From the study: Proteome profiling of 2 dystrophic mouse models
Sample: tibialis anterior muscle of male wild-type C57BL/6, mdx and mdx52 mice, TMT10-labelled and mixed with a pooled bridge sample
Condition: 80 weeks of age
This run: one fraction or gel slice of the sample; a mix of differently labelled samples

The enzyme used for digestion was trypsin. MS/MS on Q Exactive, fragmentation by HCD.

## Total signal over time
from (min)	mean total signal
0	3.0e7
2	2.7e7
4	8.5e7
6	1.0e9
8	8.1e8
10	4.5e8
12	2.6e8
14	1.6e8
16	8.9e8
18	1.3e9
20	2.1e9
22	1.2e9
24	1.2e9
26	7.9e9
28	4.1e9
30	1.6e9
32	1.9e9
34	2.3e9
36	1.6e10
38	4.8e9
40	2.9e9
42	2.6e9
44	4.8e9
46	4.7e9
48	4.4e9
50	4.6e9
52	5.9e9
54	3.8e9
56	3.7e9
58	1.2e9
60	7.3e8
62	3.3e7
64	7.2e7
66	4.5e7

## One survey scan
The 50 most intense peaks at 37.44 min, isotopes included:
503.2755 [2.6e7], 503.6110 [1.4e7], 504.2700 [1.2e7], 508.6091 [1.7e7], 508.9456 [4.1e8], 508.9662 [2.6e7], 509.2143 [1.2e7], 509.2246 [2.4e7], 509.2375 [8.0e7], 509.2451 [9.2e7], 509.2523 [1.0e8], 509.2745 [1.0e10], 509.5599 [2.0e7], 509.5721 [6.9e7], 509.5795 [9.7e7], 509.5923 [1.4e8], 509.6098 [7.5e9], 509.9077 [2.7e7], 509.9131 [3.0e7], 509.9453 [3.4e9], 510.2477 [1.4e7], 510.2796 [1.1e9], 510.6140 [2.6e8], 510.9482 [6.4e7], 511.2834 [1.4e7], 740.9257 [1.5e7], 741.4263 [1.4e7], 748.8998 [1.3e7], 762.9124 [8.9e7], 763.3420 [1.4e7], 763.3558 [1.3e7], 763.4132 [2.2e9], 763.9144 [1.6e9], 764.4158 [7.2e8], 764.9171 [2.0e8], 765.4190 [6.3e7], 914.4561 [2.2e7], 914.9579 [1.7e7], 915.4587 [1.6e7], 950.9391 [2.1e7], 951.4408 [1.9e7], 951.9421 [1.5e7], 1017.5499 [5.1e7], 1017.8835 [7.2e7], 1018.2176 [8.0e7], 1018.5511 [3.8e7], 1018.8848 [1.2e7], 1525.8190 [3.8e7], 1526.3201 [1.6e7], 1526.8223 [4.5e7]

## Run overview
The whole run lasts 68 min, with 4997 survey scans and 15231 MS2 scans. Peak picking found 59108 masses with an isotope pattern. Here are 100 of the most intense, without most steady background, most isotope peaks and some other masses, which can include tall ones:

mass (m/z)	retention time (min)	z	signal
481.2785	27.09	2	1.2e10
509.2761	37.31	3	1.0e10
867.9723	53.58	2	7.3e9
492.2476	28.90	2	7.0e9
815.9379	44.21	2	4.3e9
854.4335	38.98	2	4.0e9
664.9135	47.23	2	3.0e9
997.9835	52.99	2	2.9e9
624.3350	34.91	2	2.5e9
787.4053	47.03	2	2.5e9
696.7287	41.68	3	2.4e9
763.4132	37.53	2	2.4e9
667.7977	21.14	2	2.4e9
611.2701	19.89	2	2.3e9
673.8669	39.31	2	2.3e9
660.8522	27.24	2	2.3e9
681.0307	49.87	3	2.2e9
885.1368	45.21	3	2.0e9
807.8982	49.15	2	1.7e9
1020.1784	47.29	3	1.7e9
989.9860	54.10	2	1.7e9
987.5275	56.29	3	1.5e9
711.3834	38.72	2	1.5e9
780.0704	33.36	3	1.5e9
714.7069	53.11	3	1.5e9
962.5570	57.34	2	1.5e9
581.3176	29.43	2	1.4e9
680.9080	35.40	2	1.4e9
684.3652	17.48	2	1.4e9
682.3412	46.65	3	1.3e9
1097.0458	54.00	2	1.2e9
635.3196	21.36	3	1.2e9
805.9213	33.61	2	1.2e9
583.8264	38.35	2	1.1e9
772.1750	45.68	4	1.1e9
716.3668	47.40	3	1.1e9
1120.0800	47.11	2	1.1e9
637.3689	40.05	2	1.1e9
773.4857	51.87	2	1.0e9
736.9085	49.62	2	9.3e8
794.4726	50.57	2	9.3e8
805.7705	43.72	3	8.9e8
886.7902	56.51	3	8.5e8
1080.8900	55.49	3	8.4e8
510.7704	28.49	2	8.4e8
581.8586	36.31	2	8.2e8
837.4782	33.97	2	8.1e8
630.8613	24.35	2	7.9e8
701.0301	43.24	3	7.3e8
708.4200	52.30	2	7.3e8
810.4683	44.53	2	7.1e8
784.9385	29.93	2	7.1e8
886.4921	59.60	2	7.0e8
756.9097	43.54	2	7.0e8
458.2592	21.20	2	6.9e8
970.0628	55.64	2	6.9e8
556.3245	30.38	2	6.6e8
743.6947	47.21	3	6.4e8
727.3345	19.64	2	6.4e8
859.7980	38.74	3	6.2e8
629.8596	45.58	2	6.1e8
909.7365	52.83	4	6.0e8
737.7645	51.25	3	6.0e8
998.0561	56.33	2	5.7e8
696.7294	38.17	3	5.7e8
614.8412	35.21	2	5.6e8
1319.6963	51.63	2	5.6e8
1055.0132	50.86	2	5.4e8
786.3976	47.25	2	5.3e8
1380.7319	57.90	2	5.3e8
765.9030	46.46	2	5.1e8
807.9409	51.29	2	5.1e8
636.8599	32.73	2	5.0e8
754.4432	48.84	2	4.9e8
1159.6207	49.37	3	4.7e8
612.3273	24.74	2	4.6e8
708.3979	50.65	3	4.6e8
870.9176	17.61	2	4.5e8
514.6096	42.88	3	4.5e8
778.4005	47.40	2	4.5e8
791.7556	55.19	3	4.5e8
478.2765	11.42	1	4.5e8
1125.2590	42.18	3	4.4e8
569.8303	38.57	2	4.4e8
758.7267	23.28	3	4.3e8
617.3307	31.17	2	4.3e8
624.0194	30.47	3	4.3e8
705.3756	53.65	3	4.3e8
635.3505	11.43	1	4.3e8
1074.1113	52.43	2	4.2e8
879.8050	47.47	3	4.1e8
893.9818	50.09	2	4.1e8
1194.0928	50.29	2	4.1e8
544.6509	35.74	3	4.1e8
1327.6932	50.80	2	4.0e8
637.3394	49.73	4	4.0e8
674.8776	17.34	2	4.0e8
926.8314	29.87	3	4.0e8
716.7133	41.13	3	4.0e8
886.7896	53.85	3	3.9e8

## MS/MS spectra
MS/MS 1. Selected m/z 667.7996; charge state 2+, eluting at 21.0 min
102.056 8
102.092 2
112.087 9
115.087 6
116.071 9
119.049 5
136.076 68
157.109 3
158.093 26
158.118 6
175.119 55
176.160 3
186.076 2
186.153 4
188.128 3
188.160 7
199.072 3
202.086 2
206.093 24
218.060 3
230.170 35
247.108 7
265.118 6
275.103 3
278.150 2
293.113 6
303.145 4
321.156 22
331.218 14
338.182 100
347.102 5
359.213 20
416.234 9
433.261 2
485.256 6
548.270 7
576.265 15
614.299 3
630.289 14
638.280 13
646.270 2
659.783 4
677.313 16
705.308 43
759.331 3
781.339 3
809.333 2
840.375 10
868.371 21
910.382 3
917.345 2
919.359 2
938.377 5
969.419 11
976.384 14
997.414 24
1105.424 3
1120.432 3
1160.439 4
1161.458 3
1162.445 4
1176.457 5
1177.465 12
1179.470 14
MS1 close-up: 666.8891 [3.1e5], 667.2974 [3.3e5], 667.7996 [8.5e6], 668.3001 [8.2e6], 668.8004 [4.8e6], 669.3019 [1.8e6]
Fragment matches:
- y2+, 338.182
- imm(Y), 136.076
- y1+, 175.119
- b4+, 705.308
- intact tag, 230.170
- y1-NH3+, 158.093
- b6+, 997.414
- y2-NH3+, 321.156
- b5+, 868.371
- b1+, 359.213
- a4+, 677.313
- b3+, 576.265
- y4+, 630.289
- y7+, 976.384
- a1+, 331.218
- a6+, 969.419
- a5+, 840.375
- imm(R-NH3), 112.087
- b2+, 416.234
- imm(E), 102.056
- a3+, 548.270
- internal EY, 293.113
- internal EY-CO, 265.118
- internal GC(cam)E, 347.102
- y1-H2O+, 157.109
- internal GC(cam), 218.060
- internal EY-H2O, 275.103
- y5+, 759.331
- y6+, 919.359
Proposed sequence: (tmt)-EGC(cam)EYEYR - firm
From: Titin (Ttn, A2ASS6)

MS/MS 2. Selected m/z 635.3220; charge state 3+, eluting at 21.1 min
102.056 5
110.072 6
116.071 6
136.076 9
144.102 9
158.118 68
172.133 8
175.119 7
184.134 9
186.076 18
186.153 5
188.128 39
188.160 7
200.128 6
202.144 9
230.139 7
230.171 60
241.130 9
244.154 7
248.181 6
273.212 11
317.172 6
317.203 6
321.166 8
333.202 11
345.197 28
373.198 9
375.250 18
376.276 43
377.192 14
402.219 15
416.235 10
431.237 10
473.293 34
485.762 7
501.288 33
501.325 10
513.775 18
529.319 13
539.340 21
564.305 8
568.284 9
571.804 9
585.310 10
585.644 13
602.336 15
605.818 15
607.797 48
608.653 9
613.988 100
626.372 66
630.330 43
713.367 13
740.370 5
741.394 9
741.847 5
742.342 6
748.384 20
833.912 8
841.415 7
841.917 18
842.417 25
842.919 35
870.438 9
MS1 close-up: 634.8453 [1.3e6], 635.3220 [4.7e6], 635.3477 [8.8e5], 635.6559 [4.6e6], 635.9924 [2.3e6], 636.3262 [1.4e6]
Fragment matches:
- prec-CH4SO+++, 613.988
- y3+, 626.372
- intact tag, 230.171
- y1+, 376.276
- b4+, 630.330
- a3+, 473.293
- b3+, 501.288
- b1+, 345.197
- y2+, 539.340
- y6++, 513.775
- b2+, 402.219
- a4+, 602.336
- b5-CH4SO+, 713.367
- y5+, 870.438
- y4+, 741.394
- imm(Y), 136.076
- y7++, 564.305
- a1+, 317.203
- imm(E), 102.056
Proposed sequence: (tmt)-DGVEM(ox)TREDSYK(tmt) - firm
From: Myosin-binding protein C, fast-type (Mybpc2, Q5XKE0)

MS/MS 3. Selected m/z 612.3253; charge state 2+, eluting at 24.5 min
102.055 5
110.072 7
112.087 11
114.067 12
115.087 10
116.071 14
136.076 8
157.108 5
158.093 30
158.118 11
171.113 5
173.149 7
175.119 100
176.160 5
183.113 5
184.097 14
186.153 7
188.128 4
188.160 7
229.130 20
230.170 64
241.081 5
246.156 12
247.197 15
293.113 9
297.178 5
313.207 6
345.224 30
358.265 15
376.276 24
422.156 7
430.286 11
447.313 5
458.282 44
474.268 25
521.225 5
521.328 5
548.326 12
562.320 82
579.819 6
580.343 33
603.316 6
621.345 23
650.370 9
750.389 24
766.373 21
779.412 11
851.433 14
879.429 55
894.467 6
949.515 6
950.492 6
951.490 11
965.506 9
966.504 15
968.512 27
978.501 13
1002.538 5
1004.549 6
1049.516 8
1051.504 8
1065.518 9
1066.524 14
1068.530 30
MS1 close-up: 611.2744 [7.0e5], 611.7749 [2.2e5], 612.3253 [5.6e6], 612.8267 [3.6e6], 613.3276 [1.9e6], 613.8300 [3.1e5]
Fragment matches:
- y1+, 175.119
- intact tag, 230.170
- b4+, 879.429
- b1+, 458.282
- y3+, 345.224
- y1-NH3+, 158.093
- y4+, 474.268
- b3+, 750.389
- b2+, 621.345
- y6+, 766.373
- y2-NH3+, 229.130
- a4+, 851.433
- b5+, 978.501
- y2+, 246.156
- imm(R-NH3), 112.087
- a1+, 430.286
- internal YE, 293.113
- imm(Y), 136.076
- internal YEE, 422.156
- y5+, 603.316
- y1-H2O+, 157.108
- imm(E), 102.055
- internal VA, 171.113
- internal YEEV, 521.225
Proposed sequence: (tmt)-K(succ)YEEVAR - good
From: Tropomyosin alpha-1 chain (Tpm1, P58771) (or a close relative)

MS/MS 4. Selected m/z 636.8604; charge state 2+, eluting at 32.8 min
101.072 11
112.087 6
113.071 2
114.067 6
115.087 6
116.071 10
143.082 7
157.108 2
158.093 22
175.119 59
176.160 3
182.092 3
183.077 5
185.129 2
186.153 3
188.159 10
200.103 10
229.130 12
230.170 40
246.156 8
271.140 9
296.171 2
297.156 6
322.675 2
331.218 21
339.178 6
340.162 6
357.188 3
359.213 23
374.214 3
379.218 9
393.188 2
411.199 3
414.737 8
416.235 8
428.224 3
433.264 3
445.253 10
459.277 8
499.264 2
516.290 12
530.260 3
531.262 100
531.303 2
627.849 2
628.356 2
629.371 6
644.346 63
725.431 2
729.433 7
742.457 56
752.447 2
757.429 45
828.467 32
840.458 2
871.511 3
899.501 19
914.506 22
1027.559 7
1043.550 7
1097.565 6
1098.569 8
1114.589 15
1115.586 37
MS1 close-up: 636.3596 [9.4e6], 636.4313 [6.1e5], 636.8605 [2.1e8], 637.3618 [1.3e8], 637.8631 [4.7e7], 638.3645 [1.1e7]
Fragment matches:
- b3+, 531.262
- b4+, 644.346
- y1+, 175.119
- y7+, 742.457
- b5+, 757.429
- intact tag, 230.170
- b6+, 828.467
- b1+, 359.213
- y9+, 914.506
- y1-NH3+, 158.093
- a1+, 331.218
- b7+, 899.501
- y5+, 516.290
- y2-NH3+, 229.130
- imm(Q), 101.072
- y4+, 445.253
- internal AQ, 200.103
- internal AAQ, 271.140
- y2+, 246.156
- b2+, 416.235
- a5+, 729.433
- b8+, 1027.559
- internal AA, 143.082
- y6+, 629.371
- imm(R-NH3), 112.087
- internal AA-CO, 115.087
- y3+, 374.214
- y4-NH3+, 428.224
- y3-NH3+, 357.188
- a7+, 871.511
- y7-NH3+, 725.431
- y1-H2O+, 157.108
- prec-H2O++ isotope, 628.356
- prec-H2O++, 627.849
- y5-NH3+, 499.264
- internal LA, 185.129
- y8-NH3+, 840.458
Proposed sequence: (tmt)-EGDLLAAQAR - firm
From: Prelamin-A/C (Lmna, P48678)

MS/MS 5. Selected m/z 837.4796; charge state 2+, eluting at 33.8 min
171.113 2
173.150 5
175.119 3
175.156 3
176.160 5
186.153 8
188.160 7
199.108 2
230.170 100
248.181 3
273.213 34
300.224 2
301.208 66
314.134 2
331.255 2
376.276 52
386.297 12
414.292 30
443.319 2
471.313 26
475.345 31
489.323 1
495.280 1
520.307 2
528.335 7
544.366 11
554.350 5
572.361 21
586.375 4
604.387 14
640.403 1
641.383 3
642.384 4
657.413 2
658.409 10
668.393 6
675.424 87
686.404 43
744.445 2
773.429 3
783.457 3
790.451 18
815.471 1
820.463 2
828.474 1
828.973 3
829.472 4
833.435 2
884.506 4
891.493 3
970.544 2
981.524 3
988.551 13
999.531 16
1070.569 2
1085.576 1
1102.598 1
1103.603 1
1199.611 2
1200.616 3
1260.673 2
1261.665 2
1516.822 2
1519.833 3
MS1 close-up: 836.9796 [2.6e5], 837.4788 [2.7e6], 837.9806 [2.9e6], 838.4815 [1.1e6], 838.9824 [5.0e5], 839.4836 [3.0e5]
Fragment matches:
- intact tag, 230.170
- y4+, 675.424
- b1+, 301.208
- y1+, 376.276
- b5+, 686.404
- a1+, 273.213
- y2+, 475.345
- b2+, 414.292
- b3+, 471.313
- b4+, 572.361
- y5+, 790.451
- b8+, 999.531
- y3+, 604.387
- y7+, 988.551
- a2+, 386.297
- a4+, 544.366
- a5+, 658.409
- b5-H2O+, 668.393
- b4-H2O+, 554.350
- prec-NH3++ isotope, 829.472
- b7+, 884.506
- y3-H2O+, 586.375
- b8-H2O+, 981.524
- y6+, 891.493
- b10+ isotope, 1200.616
- prec-NH3++, 828.973
- y5-NH3+, 773.429
- b6+, 783.457
- b9+, 1070.569
- y4-H2O+, 657.413
- a3+, 443.319
- b10+, 1199.611
- internal LG, 171.113
- internal PT, 199.108
- internal PTN(deam), 314.134
- y7-H2O+, 970.544
- y10+, 1260.673
- y8+ isotope, 1103.603
- y8+, 1102.598
- prec-H2O++, 828.474
- y8-NH3+, 1085.576
Proposed sequence: (tmt)-ALGTNPTN(deam)AEVK(tmt) - firm
From: Myosin light chain 1/3, skeletal muscle isoform (Myl1, P05977)

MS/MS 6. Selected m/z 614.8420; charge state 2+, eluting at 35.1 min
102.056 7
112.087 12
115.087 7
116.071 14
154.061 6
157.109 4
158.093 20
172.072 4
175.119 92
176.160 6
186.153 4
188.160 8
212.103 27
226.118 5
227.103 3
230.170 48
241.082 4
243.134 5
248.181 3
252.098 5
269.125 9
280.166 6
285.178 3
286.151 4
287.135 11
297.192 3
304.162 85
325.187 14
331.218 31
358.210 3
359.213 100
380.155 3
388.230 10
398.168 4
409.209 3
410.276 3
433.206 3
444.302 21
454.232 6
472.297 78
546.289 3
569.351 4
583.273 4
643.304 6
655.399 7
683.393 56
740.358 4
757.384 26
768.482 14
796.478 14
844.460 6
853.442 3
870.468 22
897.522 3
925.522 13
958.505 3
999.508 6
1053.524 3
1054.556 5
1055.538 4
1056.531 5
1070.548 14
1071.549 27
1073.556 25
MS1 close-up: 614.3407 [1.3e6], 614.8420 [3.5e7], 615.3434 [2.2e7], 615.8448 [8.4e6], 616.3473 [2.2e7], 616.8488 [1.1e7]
Fragment matches:
- b1+, 359.213
- y1+, 175.119
- y2+, 304.162
- b2+, 472.297
- b4+, 683.393
- intact tag, 230.170
- a1+, 331.218
- internal PN, 212.103
- y6+, 757.384
- y7+, 870.468
- a2+, 444.302
- y1-NH3+, 158.093
- b5+, 796.478
- internal LPN, 325.187
- a5+, 768.482
- b6+, 925.522
- imm(R-NH3), 112.087
- y2-NH3+, 287.135
- a4+, 655.399
- imm(E), 102.056
- internal PNIE, 454.232
- y5-NH3+, 643.304
- b7+, 1054.556
- internal IE, 243.134
- y2-H2O+, 286.151
- y1-H2O+, 157.109
- y6-NH3+, 740.358
- b3+, 569.351
- internal PNIEE, 583.273
- y4+, 546.289
- y7-NH3+, 853.442
- y3+, 433.206
- a6+, 897.522
Proposed sequence: (tmt)-ELPNIEER - firm
From: Collagen alpha-3(VI) chain (Col6a3, E9PWQ3)

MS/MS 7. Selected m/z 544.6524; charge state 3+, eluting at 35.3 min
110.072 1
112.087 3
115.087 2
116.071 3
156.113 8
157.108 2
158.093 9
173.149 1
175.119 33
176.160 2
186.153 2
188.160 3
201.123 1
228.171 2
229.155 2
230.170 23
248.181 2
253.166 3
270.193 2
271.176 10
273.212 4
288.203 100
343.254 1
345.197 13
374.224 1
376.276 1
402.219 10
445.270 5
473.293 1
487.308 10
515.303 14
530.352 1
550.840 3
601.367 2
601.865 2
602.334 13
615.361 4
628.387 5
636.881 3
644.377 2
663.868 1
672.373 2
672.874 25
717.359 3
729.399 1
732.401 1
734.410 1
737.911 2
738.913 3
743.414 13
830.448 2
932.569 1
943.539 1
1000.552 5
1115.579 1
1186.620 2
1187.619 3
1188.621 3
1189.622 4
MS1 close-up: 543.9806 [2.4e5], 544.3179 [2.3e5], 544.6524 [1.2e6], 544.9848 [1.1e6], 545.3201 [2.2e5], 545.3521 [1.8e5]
Fragment matches:
- y2+, 288.203
- y1+, 175.119
- b8++, 672.874
- intact tag, 230.170
- b3+, 515.303
- internal DK(tmt)E, 602.334
- b5+, 743.414
- b1+, 345.197
- y2-NH3+, 271.176
- b2+, 402.219
- a3+, 487.308
- y1-NH3+, 158.093
- b4+, 628.387
- y5++, 445.270
- b7++, 615.361
- imm(R-NH3), 112.087
- b6++, 550.840
- internal DK(tmt)ED, 717.359
- y2-H2O+, 270.193
- y9++, 644.377
- y1-H2O+, 157.108
- internal DK(tmt), 473.293
- a2+, 374.224
- b8-H2O++, 663.868
Proposed sequence: (tmt)-DGIIDK(tmt)EDLR - firm
From: Myosin regulatory light chain 11 (Myl11, P97457)

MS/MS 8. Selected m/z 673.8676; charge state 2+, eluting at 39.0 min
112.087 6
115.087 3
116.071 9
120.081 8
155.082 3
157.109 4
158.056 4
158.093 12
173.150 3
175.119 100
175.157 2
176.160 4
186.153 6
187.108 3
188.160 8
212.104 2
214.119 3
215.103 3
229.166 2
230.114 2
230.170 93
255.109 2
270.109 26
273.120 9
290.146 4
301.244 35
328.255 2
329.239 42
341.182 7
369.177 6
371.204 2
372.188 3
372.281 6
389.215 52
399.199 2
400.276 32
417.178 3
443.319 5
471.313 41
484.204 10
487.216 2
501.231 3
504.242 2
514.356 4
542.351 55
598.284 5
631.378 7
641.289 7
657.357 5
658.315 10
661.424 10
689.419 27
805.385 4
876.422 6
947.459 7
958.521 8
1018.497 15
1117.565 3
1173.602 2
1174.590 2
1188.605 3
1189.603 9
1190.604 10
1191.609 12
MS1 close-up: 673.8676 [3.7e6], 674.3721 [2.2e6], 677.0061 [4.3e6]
Fragment matches:
- y1+, 175.119
- intact tag, 230.170
- b4+, 542.351
- y3+, 389.215
- b1+, 329.239
- b3+, 471.313
- a1+, 301.244
- b2+, 400.276
- b5+, 689.419
- internal PGD, 270.109
- y10+, 1018.497
- y1-NH3+, 158.093
- y6+, 658.315
- a5+, 661.424
- internal PGDVD, 484.204
- y2-NH3+, 273.120
- b8+, 958.521
- imm(F), 120.081
- y9+, 947.459
- y6-NH3+, 641.289
- internal PGDV, 369.177
- imm(R-NH3), 112.087
- a2+, 372.281
- y8+, 876.422
- a3+, 443.319
- a4+, 514.356
- y2+, 290.146
- y7+, 805.385
- y1-H2O+, 157.109
- internal DV, 215.103
- internal PG, 155.082
- internal AAA, 214.119
- internal FPGD, 417.178
- internal DV-CO, 187.108
- y3-NH3+, 372.188
- y3-H2O+, 371.204
- y4-NH3+, 487.216
- y4+, 504.242
Proposed sequence: (tmt)-VAAAFPGDVDR - firm
From: Glycogen phosphorylase, muscle form (Pygm, Q9WUB3)

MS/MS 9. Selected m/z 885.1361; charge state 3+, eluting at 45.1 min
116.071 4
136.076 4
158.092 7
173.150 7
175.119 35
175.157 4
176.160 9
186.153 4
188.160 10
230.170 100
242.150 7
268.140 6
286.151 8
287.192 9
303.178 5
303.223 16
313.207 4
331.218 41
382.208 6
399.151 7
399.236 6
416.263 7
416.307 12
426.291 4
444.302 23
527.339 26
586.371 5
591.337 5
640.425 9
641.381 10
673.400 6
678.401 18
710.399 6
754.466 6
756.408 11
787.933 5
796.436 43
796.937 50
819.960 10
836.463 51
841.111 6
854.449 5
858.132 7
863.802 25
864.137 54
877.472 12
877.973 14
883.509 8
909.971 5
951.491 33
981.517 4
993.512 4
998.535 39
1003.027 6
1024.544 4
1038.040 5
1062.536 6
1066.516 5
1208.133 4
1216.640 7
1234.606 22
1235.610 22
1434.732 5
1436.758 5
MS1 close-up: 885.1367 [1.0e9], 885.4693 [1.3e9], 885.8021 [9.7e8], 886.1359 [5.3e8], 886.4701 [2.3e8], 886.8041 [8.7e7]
Fragment matches:
- intact tag, 230.170
- prec-CH4SO+++ isotope, 864.137
- y7+, 836.463
- y12++ isotope, 796.937
- y12++, 796.436
- b1+, 331.218
- b7-CH4SO+, 998.535
- y1+, 175.119
- y8+, 951.491
- b3-CH4SO+, 527.339
- prec-CH4SO+++, 863.802
- b2+, 444.302
- y11+ isotope, 1235.610
- y11+, 1234.606
- a1+, 303.223
- a2+, 416.307
- internal DK(tmt)PA, 641.381
- b4-CH4SO+, 640.425
- y2-NH3+, 286.151
- b6-CH4SO+, 883.509
- y3+, 416.263
- internal PADD, 399.151
- y1-NH3+, 158.092
- b5-CH4SO+, 754.466
- y3-NH3+, 399.236
- y6+, 673.400
- b7+, 1062.536
- b8++, 710.399
- b3+, 591.337
- y2+, 303.178
- y9+, 1066.516
- y5+, 586.371
- b2-H2O+, 426.291
- imm(Y), 136.076
Proposed sequence: (tmt)-TLM(ox)LNEDK(tmt)PADDYSAVLQR - firm
From: Sarcalumenin (Srl, Q7TQ48)

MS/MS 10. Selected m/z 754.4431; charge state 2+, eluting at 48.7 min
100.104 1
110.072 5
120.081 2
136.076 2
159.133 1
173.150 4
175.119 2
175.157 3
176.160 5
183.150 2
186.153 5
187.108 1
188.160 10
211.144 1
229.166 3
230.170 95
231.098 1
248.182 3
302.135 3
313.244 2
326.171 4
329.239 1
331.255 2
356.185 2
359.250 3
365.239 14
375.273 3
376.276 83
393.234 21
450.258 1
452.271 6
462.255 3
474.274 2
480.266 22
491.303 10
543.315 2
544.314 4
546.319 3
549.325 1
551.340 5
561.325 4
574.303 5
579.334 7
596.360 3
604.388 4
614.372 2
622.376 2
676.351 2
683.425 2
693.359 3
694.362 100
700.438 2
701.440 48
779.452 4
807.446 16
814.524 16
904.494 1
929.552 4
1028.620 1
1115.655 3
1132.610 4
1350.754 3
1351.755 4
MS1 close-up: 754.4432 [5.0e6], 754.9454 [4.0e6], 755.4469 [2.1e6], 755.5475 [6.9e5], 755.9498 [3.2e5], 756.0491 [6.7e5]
Fragment matches:
- b4+, 694.362
- intact tag, 230.170
- y1+, 376.276
- y4+, 701.440
- b2+, 480.266
- b1+, 393.234
- y5+, 814.524
- b5+, 807.446
- a1+, 365.239
- y2+, 491.303
- b3+, 579.334
- a2+, 452.271
- a3+, 551.340
- y6+, 929.552
- internal DIP, 326.171
- a5+, 779.452
- y3+, 604.388
- b8+, 1132.610
- b3-H2O+, 561.325
- b2-H2O+, 462.255
- y8+, 1115.655
- internal SVD, 302.135
- y1-NH3+, 359.250
- y4-H2O+, 683.425
- b4-H2O+, 676.351
- imm(Y), 136.076
- internal IP-CO, 183.150
- y2-NH3+, 474.274
- y7+, 1028.620
- internal IP, 211.144
- internal SV, 187.108
- b6+, 904.494
- y8-H2O++, 549.325
Proposed sequence: (tmt)-YSVDIPLDK(tmt) - firm
From: Large ribosomal subunit protein eL27 (Rpl27, P61358)

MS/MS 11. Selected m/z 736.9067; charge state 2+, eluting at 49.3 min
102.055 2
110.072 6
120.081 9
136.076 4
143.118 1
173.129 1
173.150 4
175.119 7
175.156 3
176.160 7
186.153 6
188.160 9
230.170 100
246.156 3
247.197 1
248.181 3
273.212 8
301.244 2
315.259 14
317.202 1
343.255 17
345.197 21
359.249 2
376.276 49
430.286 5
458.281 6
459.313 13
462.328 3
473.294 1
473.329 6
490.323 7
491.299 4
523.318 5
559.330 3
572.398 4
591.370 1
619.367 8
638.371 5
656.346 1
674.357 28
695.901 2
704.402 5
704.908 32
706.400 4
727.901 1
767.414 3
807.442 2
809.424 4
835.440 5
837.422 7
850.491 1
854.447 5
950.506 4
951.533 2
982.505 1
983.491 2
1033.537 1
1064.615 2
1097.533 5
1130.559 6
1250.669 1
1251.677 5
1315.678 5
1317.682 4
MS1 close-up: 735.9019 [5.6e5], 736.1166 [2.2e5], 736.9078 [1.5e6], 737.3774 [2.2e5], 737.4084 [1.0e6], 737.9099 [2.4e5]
Fragment matches:
- intact tag, 230.170
- y1+, 376.276
- b1+, 343.255
- a1+, 315.259
- imm(F), 120.081
- b3+, 619.367
- y5-NH3+, 837.422
- b2+, 490.323
- y7+, 1130.559
- y5+, 854.447
- b5+, 835.440
- b7+, 1097.533
- y3+, 638.371
- y2+, 491.299
- b4+, 706.400
- a2+, 462.328
- y4+, 767.414
- a5+, 807.442
- imm(E), 102.055
- y1-NH3+, 359.249
- y6+, 983.491
- b6+, 982.505
- a3+, 591.370
- y2-H2O+, 473.294
- prec-H2O++, 727.901
Proposed sequence: (tmt)-LFESEFDK(tmt) - firm
From: DmX-like protein 1 (Dmxl1, Q6PNC0)

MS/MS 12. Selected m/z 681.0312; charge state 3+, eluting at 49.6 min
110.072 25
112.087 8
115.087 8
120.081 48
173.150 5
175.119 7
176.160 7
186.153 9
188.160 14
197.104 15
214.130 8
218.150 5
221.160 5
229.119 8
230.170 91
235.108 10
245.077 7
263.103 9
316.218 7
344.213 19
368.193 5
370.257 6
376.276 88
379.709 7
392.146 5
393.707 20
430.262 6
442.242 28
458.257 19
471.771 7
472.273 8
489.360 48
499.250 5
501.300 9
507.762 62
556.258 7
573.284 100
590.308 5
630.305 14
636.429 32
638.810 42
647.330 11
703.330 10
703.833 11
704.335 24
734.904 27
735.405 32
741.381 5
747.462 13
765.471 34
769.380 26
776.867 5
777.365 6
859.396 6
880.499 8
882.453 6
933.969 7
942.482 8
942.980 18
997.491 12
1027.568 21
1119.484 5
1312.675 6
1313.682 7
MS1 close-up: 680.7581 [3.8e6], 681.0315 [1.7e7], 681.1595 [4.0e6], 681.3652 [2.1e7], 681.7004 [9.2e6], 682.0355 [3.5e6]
Fragment matches:
- b3+, 573.284
- intact tag, 230.170
- y1+, 376.276
- b7++, 507.762
- y2+, 489.360
- imm(F), 120.081
- b9++, 638.810
- y4+, 765.471
- y3+, 636.429
- y10++ isotope, 735.405
- internal DGRI, 442.242
- y10++, 734.904
- b5-NH3+, 769.380
- y6+, 1027.568
- b5++, 393.707
- b1+, 344.213
- b2+, 458.257
- b4+, 630.305
- y4-H2O+, 747.462
- b7-NH3+, 997.491
- b10++ isotope, 703.833
- b10++, 703.330
- internal DF-CO, 235.108
- internal DF, 263.103
- y5+, 880.499
- internal ID, 229.119
- internal GR, 214.130
- imm(R-NH3), 112.087
- internal DE, 245.077
- a1+, 316.218
- b3-NH3+, 556.258
- b11++ isotope, 777.365
- a2+, 430.262
- b11++, 776.867
- internal FDE, 392.146
- b7-NH3++, 499.250
Proposed sequence: (tmt)-NNDGRIDFDEFLK(tmt) - firm
From: Troponin C, skeletal muscle (Tnnc2, P20801)

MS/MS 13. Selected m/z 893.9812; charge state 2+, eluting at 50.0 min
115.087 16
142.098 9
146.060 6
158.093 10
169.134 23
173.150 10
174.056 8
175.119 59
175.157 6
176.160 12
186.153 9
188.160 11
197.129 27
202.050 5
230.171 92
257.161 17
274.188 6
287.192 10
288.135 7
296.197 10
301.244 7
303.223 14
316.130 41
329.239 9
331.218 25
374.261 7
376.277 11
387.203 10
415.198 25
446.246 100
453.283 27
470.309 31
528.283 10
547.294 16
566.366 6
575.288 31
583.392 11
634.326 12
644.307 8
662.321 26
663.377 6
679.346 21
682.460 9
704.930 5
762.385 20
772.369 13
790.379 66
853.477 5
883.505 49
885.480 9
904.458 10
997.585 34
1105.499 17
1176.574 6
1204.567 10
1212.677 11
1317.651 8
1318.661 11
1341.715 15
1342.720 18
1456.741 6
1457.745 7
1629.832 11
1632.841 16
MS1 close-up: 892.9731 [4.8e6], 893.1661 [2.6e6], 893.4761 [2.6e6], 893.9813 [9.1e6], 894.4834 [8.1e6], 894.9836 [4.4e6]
Fragment matches:
- b2+, 446.246
- intact tag, 230.171
- b5+, 790.379
- y1+, 175.119
- y7-NH3+, 883.505
- internal PW(diox), 316.130
- y8+, 997.585
- b3+, 575.288
- y4+, 470.309
- y4-NH3+, 453.283
- internal PV, 197.129
- b4+, 662.321
- internal PW(diox)V, 415.198
- b1+, 331.218
- internal PV-CO, 169.134
- a5+, 762.385
- y11+ isotope, 1342.720
- b7+, 1105.499
- y2-NH3+, 257.161
- a3+, 547.294
- y11+, 1341.715
- a1+, 303.223
- b5-H2O+, 772.369
- a4+, 634.326
- y10+, 1212.677
- y5+, 583.392
- b9+ isotope, 1318.661
- internal PVV, 296.197
- internal PW(diox)VL, 528.283
- y1-NH3+, 158.093
- b8+, 1204.567
- y6+, 682.460
- b4-H2O+, 644.307
- b9+, 1317.651
- internal PW(diox)-CO, 288.135
- y12+ isotope, 1457.745
- y2+, 274.188
- y5-NH3+, 566.366
- y12+, 1456.741
- a8+, 1176.574
Proposed sequence: (tmt)-TDESQPW(diox)VLPVVR - good
From: Aspartate aminotransferase, cytoplasmic (Got1, P05201)

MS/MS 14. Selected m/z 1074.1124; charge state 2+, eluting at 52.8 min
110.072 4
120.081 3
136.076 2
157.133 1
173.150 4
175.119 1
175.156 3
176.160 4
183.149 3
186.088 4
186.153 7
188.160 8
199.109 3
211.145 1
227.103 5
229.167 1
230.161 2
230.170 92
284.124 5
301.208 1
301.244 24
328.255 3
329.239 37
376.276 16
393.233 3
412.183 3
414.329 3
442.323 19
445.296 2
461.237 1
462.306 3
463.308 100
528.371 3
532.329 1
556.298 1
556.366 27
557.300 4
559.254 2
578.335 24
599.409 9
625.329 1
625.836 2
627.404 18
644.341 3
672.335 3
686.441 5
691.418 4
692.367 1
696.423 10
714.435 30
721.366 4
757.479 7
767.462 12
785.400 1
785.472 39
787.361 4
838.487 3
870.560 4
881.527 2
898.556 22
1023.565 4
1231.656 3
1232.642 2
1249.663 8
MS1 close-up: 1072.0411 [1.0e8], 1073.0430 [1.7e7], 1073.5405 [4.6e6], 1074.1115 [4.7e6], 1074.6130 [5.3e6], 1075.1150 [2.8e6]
Fragment matches:
- y2+, 463.308
- intact tag, 230.170
- b6+, 785.472
- b1+, 329.239
- b5+, 714.435
- b3+, 556.366
- a1+, 301.244
- y3+, 578.335
- b7+, 898.556
- b2+, 442.323
- b4+, 627.404
- y1+, 376.276
- b6-H2O+, 767.462
- b5-H2O+, 696.423
- a4+, 599.409
- y9+, 1249.663
- a6+, 757.479
- a5+, 686.441
- internal PE, 227.103
- internal PEG, 284.124
- a7+, 870.560
- y7+, 1023.565
- y4+, 691.418
- internal NA, 186.088
- internal IP-CO, 183.149
- y5+, 838.487
- y9-H2O+, 1231.656
- imm(F), 120.081
- a3+, 528.371
- a2+, 414.329
- internal PEGQFI, 672.335
- internal PEGQ, 412.183
- internal PE-CO, 199.109
- y9-NH3+, 1232.642
- y2-H2O+, 445.296
- internal PEGQF, 559.254
- b7-NH3+, 881.527
- y9++ isotope, 625.836
- y9++, 625.329
- internal IP, 211.145
Proposed sequence: (tmt)-VLNASAIPEGQFIDSK(tmt) - firm
From: Myosin-4 (Myh4, Q5SX39) (or a close relative)

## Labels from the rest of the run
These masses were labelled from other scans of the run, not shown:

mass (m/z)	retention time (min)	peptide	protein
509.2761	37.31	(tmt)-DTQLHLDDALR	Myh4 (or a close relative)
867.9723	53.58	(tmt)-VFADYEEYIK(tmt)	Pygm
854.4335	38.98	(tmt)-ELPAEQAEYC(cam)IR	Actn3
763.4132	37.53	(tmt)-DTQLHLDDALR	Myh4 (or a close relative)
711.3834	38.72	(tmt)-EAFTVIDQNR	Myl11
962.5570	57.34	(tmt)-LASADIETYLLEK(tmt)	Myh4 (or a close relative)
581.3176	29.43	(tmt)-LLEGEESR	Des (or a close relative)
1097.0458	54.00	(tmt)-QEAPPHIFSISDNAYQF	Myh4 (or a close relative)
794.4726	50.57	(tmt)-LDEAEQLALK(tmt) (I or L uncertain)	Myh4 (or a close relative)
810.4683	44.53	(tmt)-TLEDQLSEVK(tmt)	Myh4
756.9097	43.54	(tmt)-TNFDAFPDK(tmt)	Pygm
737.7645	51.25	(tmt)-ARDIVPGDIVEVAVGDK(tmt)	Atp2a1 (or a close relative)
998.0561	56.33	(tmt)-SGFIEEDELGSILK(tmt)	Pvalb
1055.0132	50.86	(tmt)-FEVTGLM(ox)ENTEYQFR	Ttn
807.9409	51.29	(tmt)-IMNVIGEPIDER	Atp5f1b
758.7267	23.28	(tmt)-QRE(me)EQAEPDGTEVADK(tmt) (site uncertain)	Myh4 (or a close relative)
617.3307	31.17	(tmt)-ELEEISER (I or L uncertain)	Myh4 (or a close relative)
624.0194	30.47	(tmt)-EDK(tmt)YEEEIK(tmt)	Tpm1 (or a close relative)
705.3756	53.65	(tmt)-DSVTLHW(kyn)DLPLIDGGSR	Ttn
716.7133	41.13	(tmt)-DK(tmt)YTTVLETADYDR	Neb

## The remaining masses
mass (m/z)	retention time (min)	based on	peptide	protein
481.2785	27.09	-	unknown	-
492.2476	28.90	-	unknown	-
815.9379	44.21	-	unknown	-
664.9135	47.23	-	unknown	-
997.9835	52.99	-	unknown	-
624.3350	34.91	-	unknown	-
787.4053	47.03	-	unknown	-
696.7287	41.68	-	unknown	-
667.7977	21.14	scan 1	(tmt)-EGC(cam)EYEYR	Ttn
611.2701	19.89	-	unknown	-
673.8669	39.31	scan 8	(tmt)-VAAAFPGDVDR	Pygm
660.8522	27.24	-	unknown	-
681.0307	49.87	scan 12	(tmt)-NNDGRIDFDEFLK(tmt)	Tnnc2
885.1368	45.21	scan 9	(tmt)-TLM(ox)LNEDK(tmt)PADDYSAVLQR	Srl
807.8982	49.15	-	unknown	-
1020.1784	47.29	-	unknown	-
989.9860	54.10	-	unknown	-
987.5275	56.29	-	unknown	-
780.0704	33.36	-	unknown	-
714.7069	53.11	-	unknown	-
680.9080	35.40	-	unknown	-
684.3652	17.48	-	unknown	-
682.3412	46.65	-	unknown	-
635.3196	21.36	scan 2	(tmt)-DGVEM(ox)TREDSYK(tmt)	Mybpc2
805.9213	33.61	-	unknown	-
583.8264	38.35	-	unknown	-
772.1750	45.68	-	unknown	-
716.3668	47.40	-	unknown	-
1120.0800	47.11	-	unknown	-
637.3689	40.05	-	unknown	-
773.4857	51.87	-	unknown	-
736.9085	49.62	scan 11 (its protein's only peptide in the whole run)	(tmt)-LFESEFDK(tmt)	Dmxl1 (rests on one peptide)
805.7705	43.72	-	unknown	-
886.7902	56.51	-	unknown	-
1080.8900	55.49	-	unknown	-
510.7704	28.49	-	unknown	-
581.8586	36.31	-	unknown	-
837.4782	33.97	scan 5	(tmt)-ALGTNPTN(deam)AEVK(tmt)	Myl1
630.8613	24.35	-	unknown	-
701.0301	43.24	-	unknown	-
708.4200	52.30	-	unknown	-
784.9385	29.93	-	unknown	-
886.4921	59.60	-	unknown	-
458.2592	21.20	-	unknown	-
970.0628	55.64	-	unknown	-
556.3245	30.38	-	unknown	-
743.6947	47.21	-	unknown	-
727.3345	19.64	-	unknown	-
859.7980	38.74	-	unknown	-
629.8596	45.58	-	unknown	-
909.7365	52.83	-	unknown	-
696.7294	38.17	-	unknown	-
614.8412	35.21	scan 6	(tmt)-ELPNIEER	Col6a3
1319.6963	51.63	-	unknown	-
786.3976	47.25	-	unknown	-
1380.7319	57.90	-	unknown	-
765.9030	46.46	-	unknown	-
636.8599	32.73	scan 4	(tmt)-EGDLLAAQAR	Lmna
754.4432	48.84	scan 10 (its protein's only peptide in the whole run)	(tmt)-YSVDIPLDK(tmt)	Rpl27 (rests on one peptide)
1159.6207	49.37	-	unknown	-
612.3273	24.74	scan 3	(tmt)-K(succ)YEEVAR	Tpm1 (or a close relative)
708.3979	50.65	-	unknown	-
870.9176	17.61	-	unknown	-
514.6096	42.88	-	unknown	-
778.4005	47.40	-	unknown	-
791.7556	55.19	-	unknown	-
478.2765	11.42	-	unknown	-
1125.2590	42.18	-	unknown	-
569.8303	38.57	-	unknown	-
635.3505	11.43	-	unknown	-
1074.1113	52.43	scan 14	(tmt)-VLNASAIPEGQFIDSK(tmt)	Myh4 (or a close relative)
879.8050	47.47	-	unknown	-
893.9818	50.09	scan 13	(tmt)-TDESQPW(diox)VLPVVR	Got1
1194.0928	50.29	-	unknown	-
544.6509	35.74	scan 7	(tmt)-DGIIDK(tmt)EDLR	Myl11
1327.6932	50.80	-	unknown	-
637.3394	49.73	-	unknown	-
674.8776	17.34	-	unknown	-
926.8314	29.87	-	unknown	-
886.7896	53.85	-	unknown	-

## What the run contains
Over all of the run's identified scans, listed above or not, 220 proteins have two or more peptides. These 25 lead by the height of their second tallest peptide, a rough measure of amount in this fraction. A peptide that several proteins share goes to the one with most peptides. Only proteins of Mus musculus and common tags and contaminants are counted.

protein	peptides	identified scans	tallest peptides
Titin (Ttn, A2ASS6)	163	204	2.8e9 2.4e9 5.4e8
Glycogen phosphorylase, muscle form (Pygm, Q9WUB3)	17	32	7.3e9 2.3e9 7.0e8
Myosin-4 (Myh4, Q5SX39)	78	193	1.0e10 1.5e9 1.2e9
Actin, alpha skeletal muscle (Acta1, P68134)	15	23	1.3e9 9.9e8 4.0e8
Creatine kinase M-type (Ckm, P07310)	10	13	5.8e8 5.8e8 9.7e7
Tropomyosin alpha-1 chain (Tpm1, P58771)	25	40	4.6e8 4.3e8 3.0e8
Myosin regulatory light chain 11 (Myl11, P97457)	13	34	1.5e9 4.1e8 2.3e8
Alpha-actinin-3 (Actn3, O88990)	16	24	4.0e9 3.9e8 4.2e7
Collagen alpha-3(VI) chain (Col6a3, E9PWQ3)	7	8	5.6e8 3.2e8 2.0e8
Nebulin (Neb, A0A571BF58)	43	52	4.0e8 2.4e8 9.7e7
Heat shock cognate 71 kDa protein (Hspa8, P63017)	9	13	2.7e8 1.5e8 2.1e7
Glycogen debranching enzyme (Agl, F8VPN4)	9	10	3.0e8 1.1e8 2.9e7
Ryanodine receptor 1 (Ryr1, E9PZQ0)	12	20	1.2e8 1.0e8 5.5e7
Troponin C, skeletal muscle (Tnnc2, P20801)	9	16	2.2e9 1.0e8 6.5e7
Sarcoplasmic/endoplasmic reticulum calcium ATPase 1 (Atp2a1, Q8R429)	16	23	6.0e8 8.6e7 7.6e7
Aspartate aminotransferase, cytoplasmic (Got1, P05201)	4	6	4.1e8 8.6e7 3.7e7
Pyruvate kinase PKM (Pkm, P52480)	7	9	9.9e7 8.2e7 2.5e7
Desmin (Des, P31001)	6	9	1.4e9 7.9e7 1.1e7
Laminin subunit beta-2 (Lamb2, Q61292)	4	6	7.8e7 6.7e7 1.5e7
Parvalbumin alpha (Pvalb, P32848)	6	8	5.7e8 6.3e7 4.1e7
Beta-enolase (Eno3, P21550)	9	9	2.0e8 6.2e7 5.4e7
Fructose-bisphosphate aldolase A (Aldoa, P05064)	12	15	1.6e8 6.1e7 2.7e7
Calmodulin-1 (Calm1, P0DP26)	3	6	1.7e8 5.9e7 4.0e6
AHNAK nucleoprotein (Ahnak, E9Q616)	6	9	8.3e7 5.7e7 3.9e7
Elongation factor 2 (Eef2, P58252)	3	6	5.7e7 5.5e7 3.0e6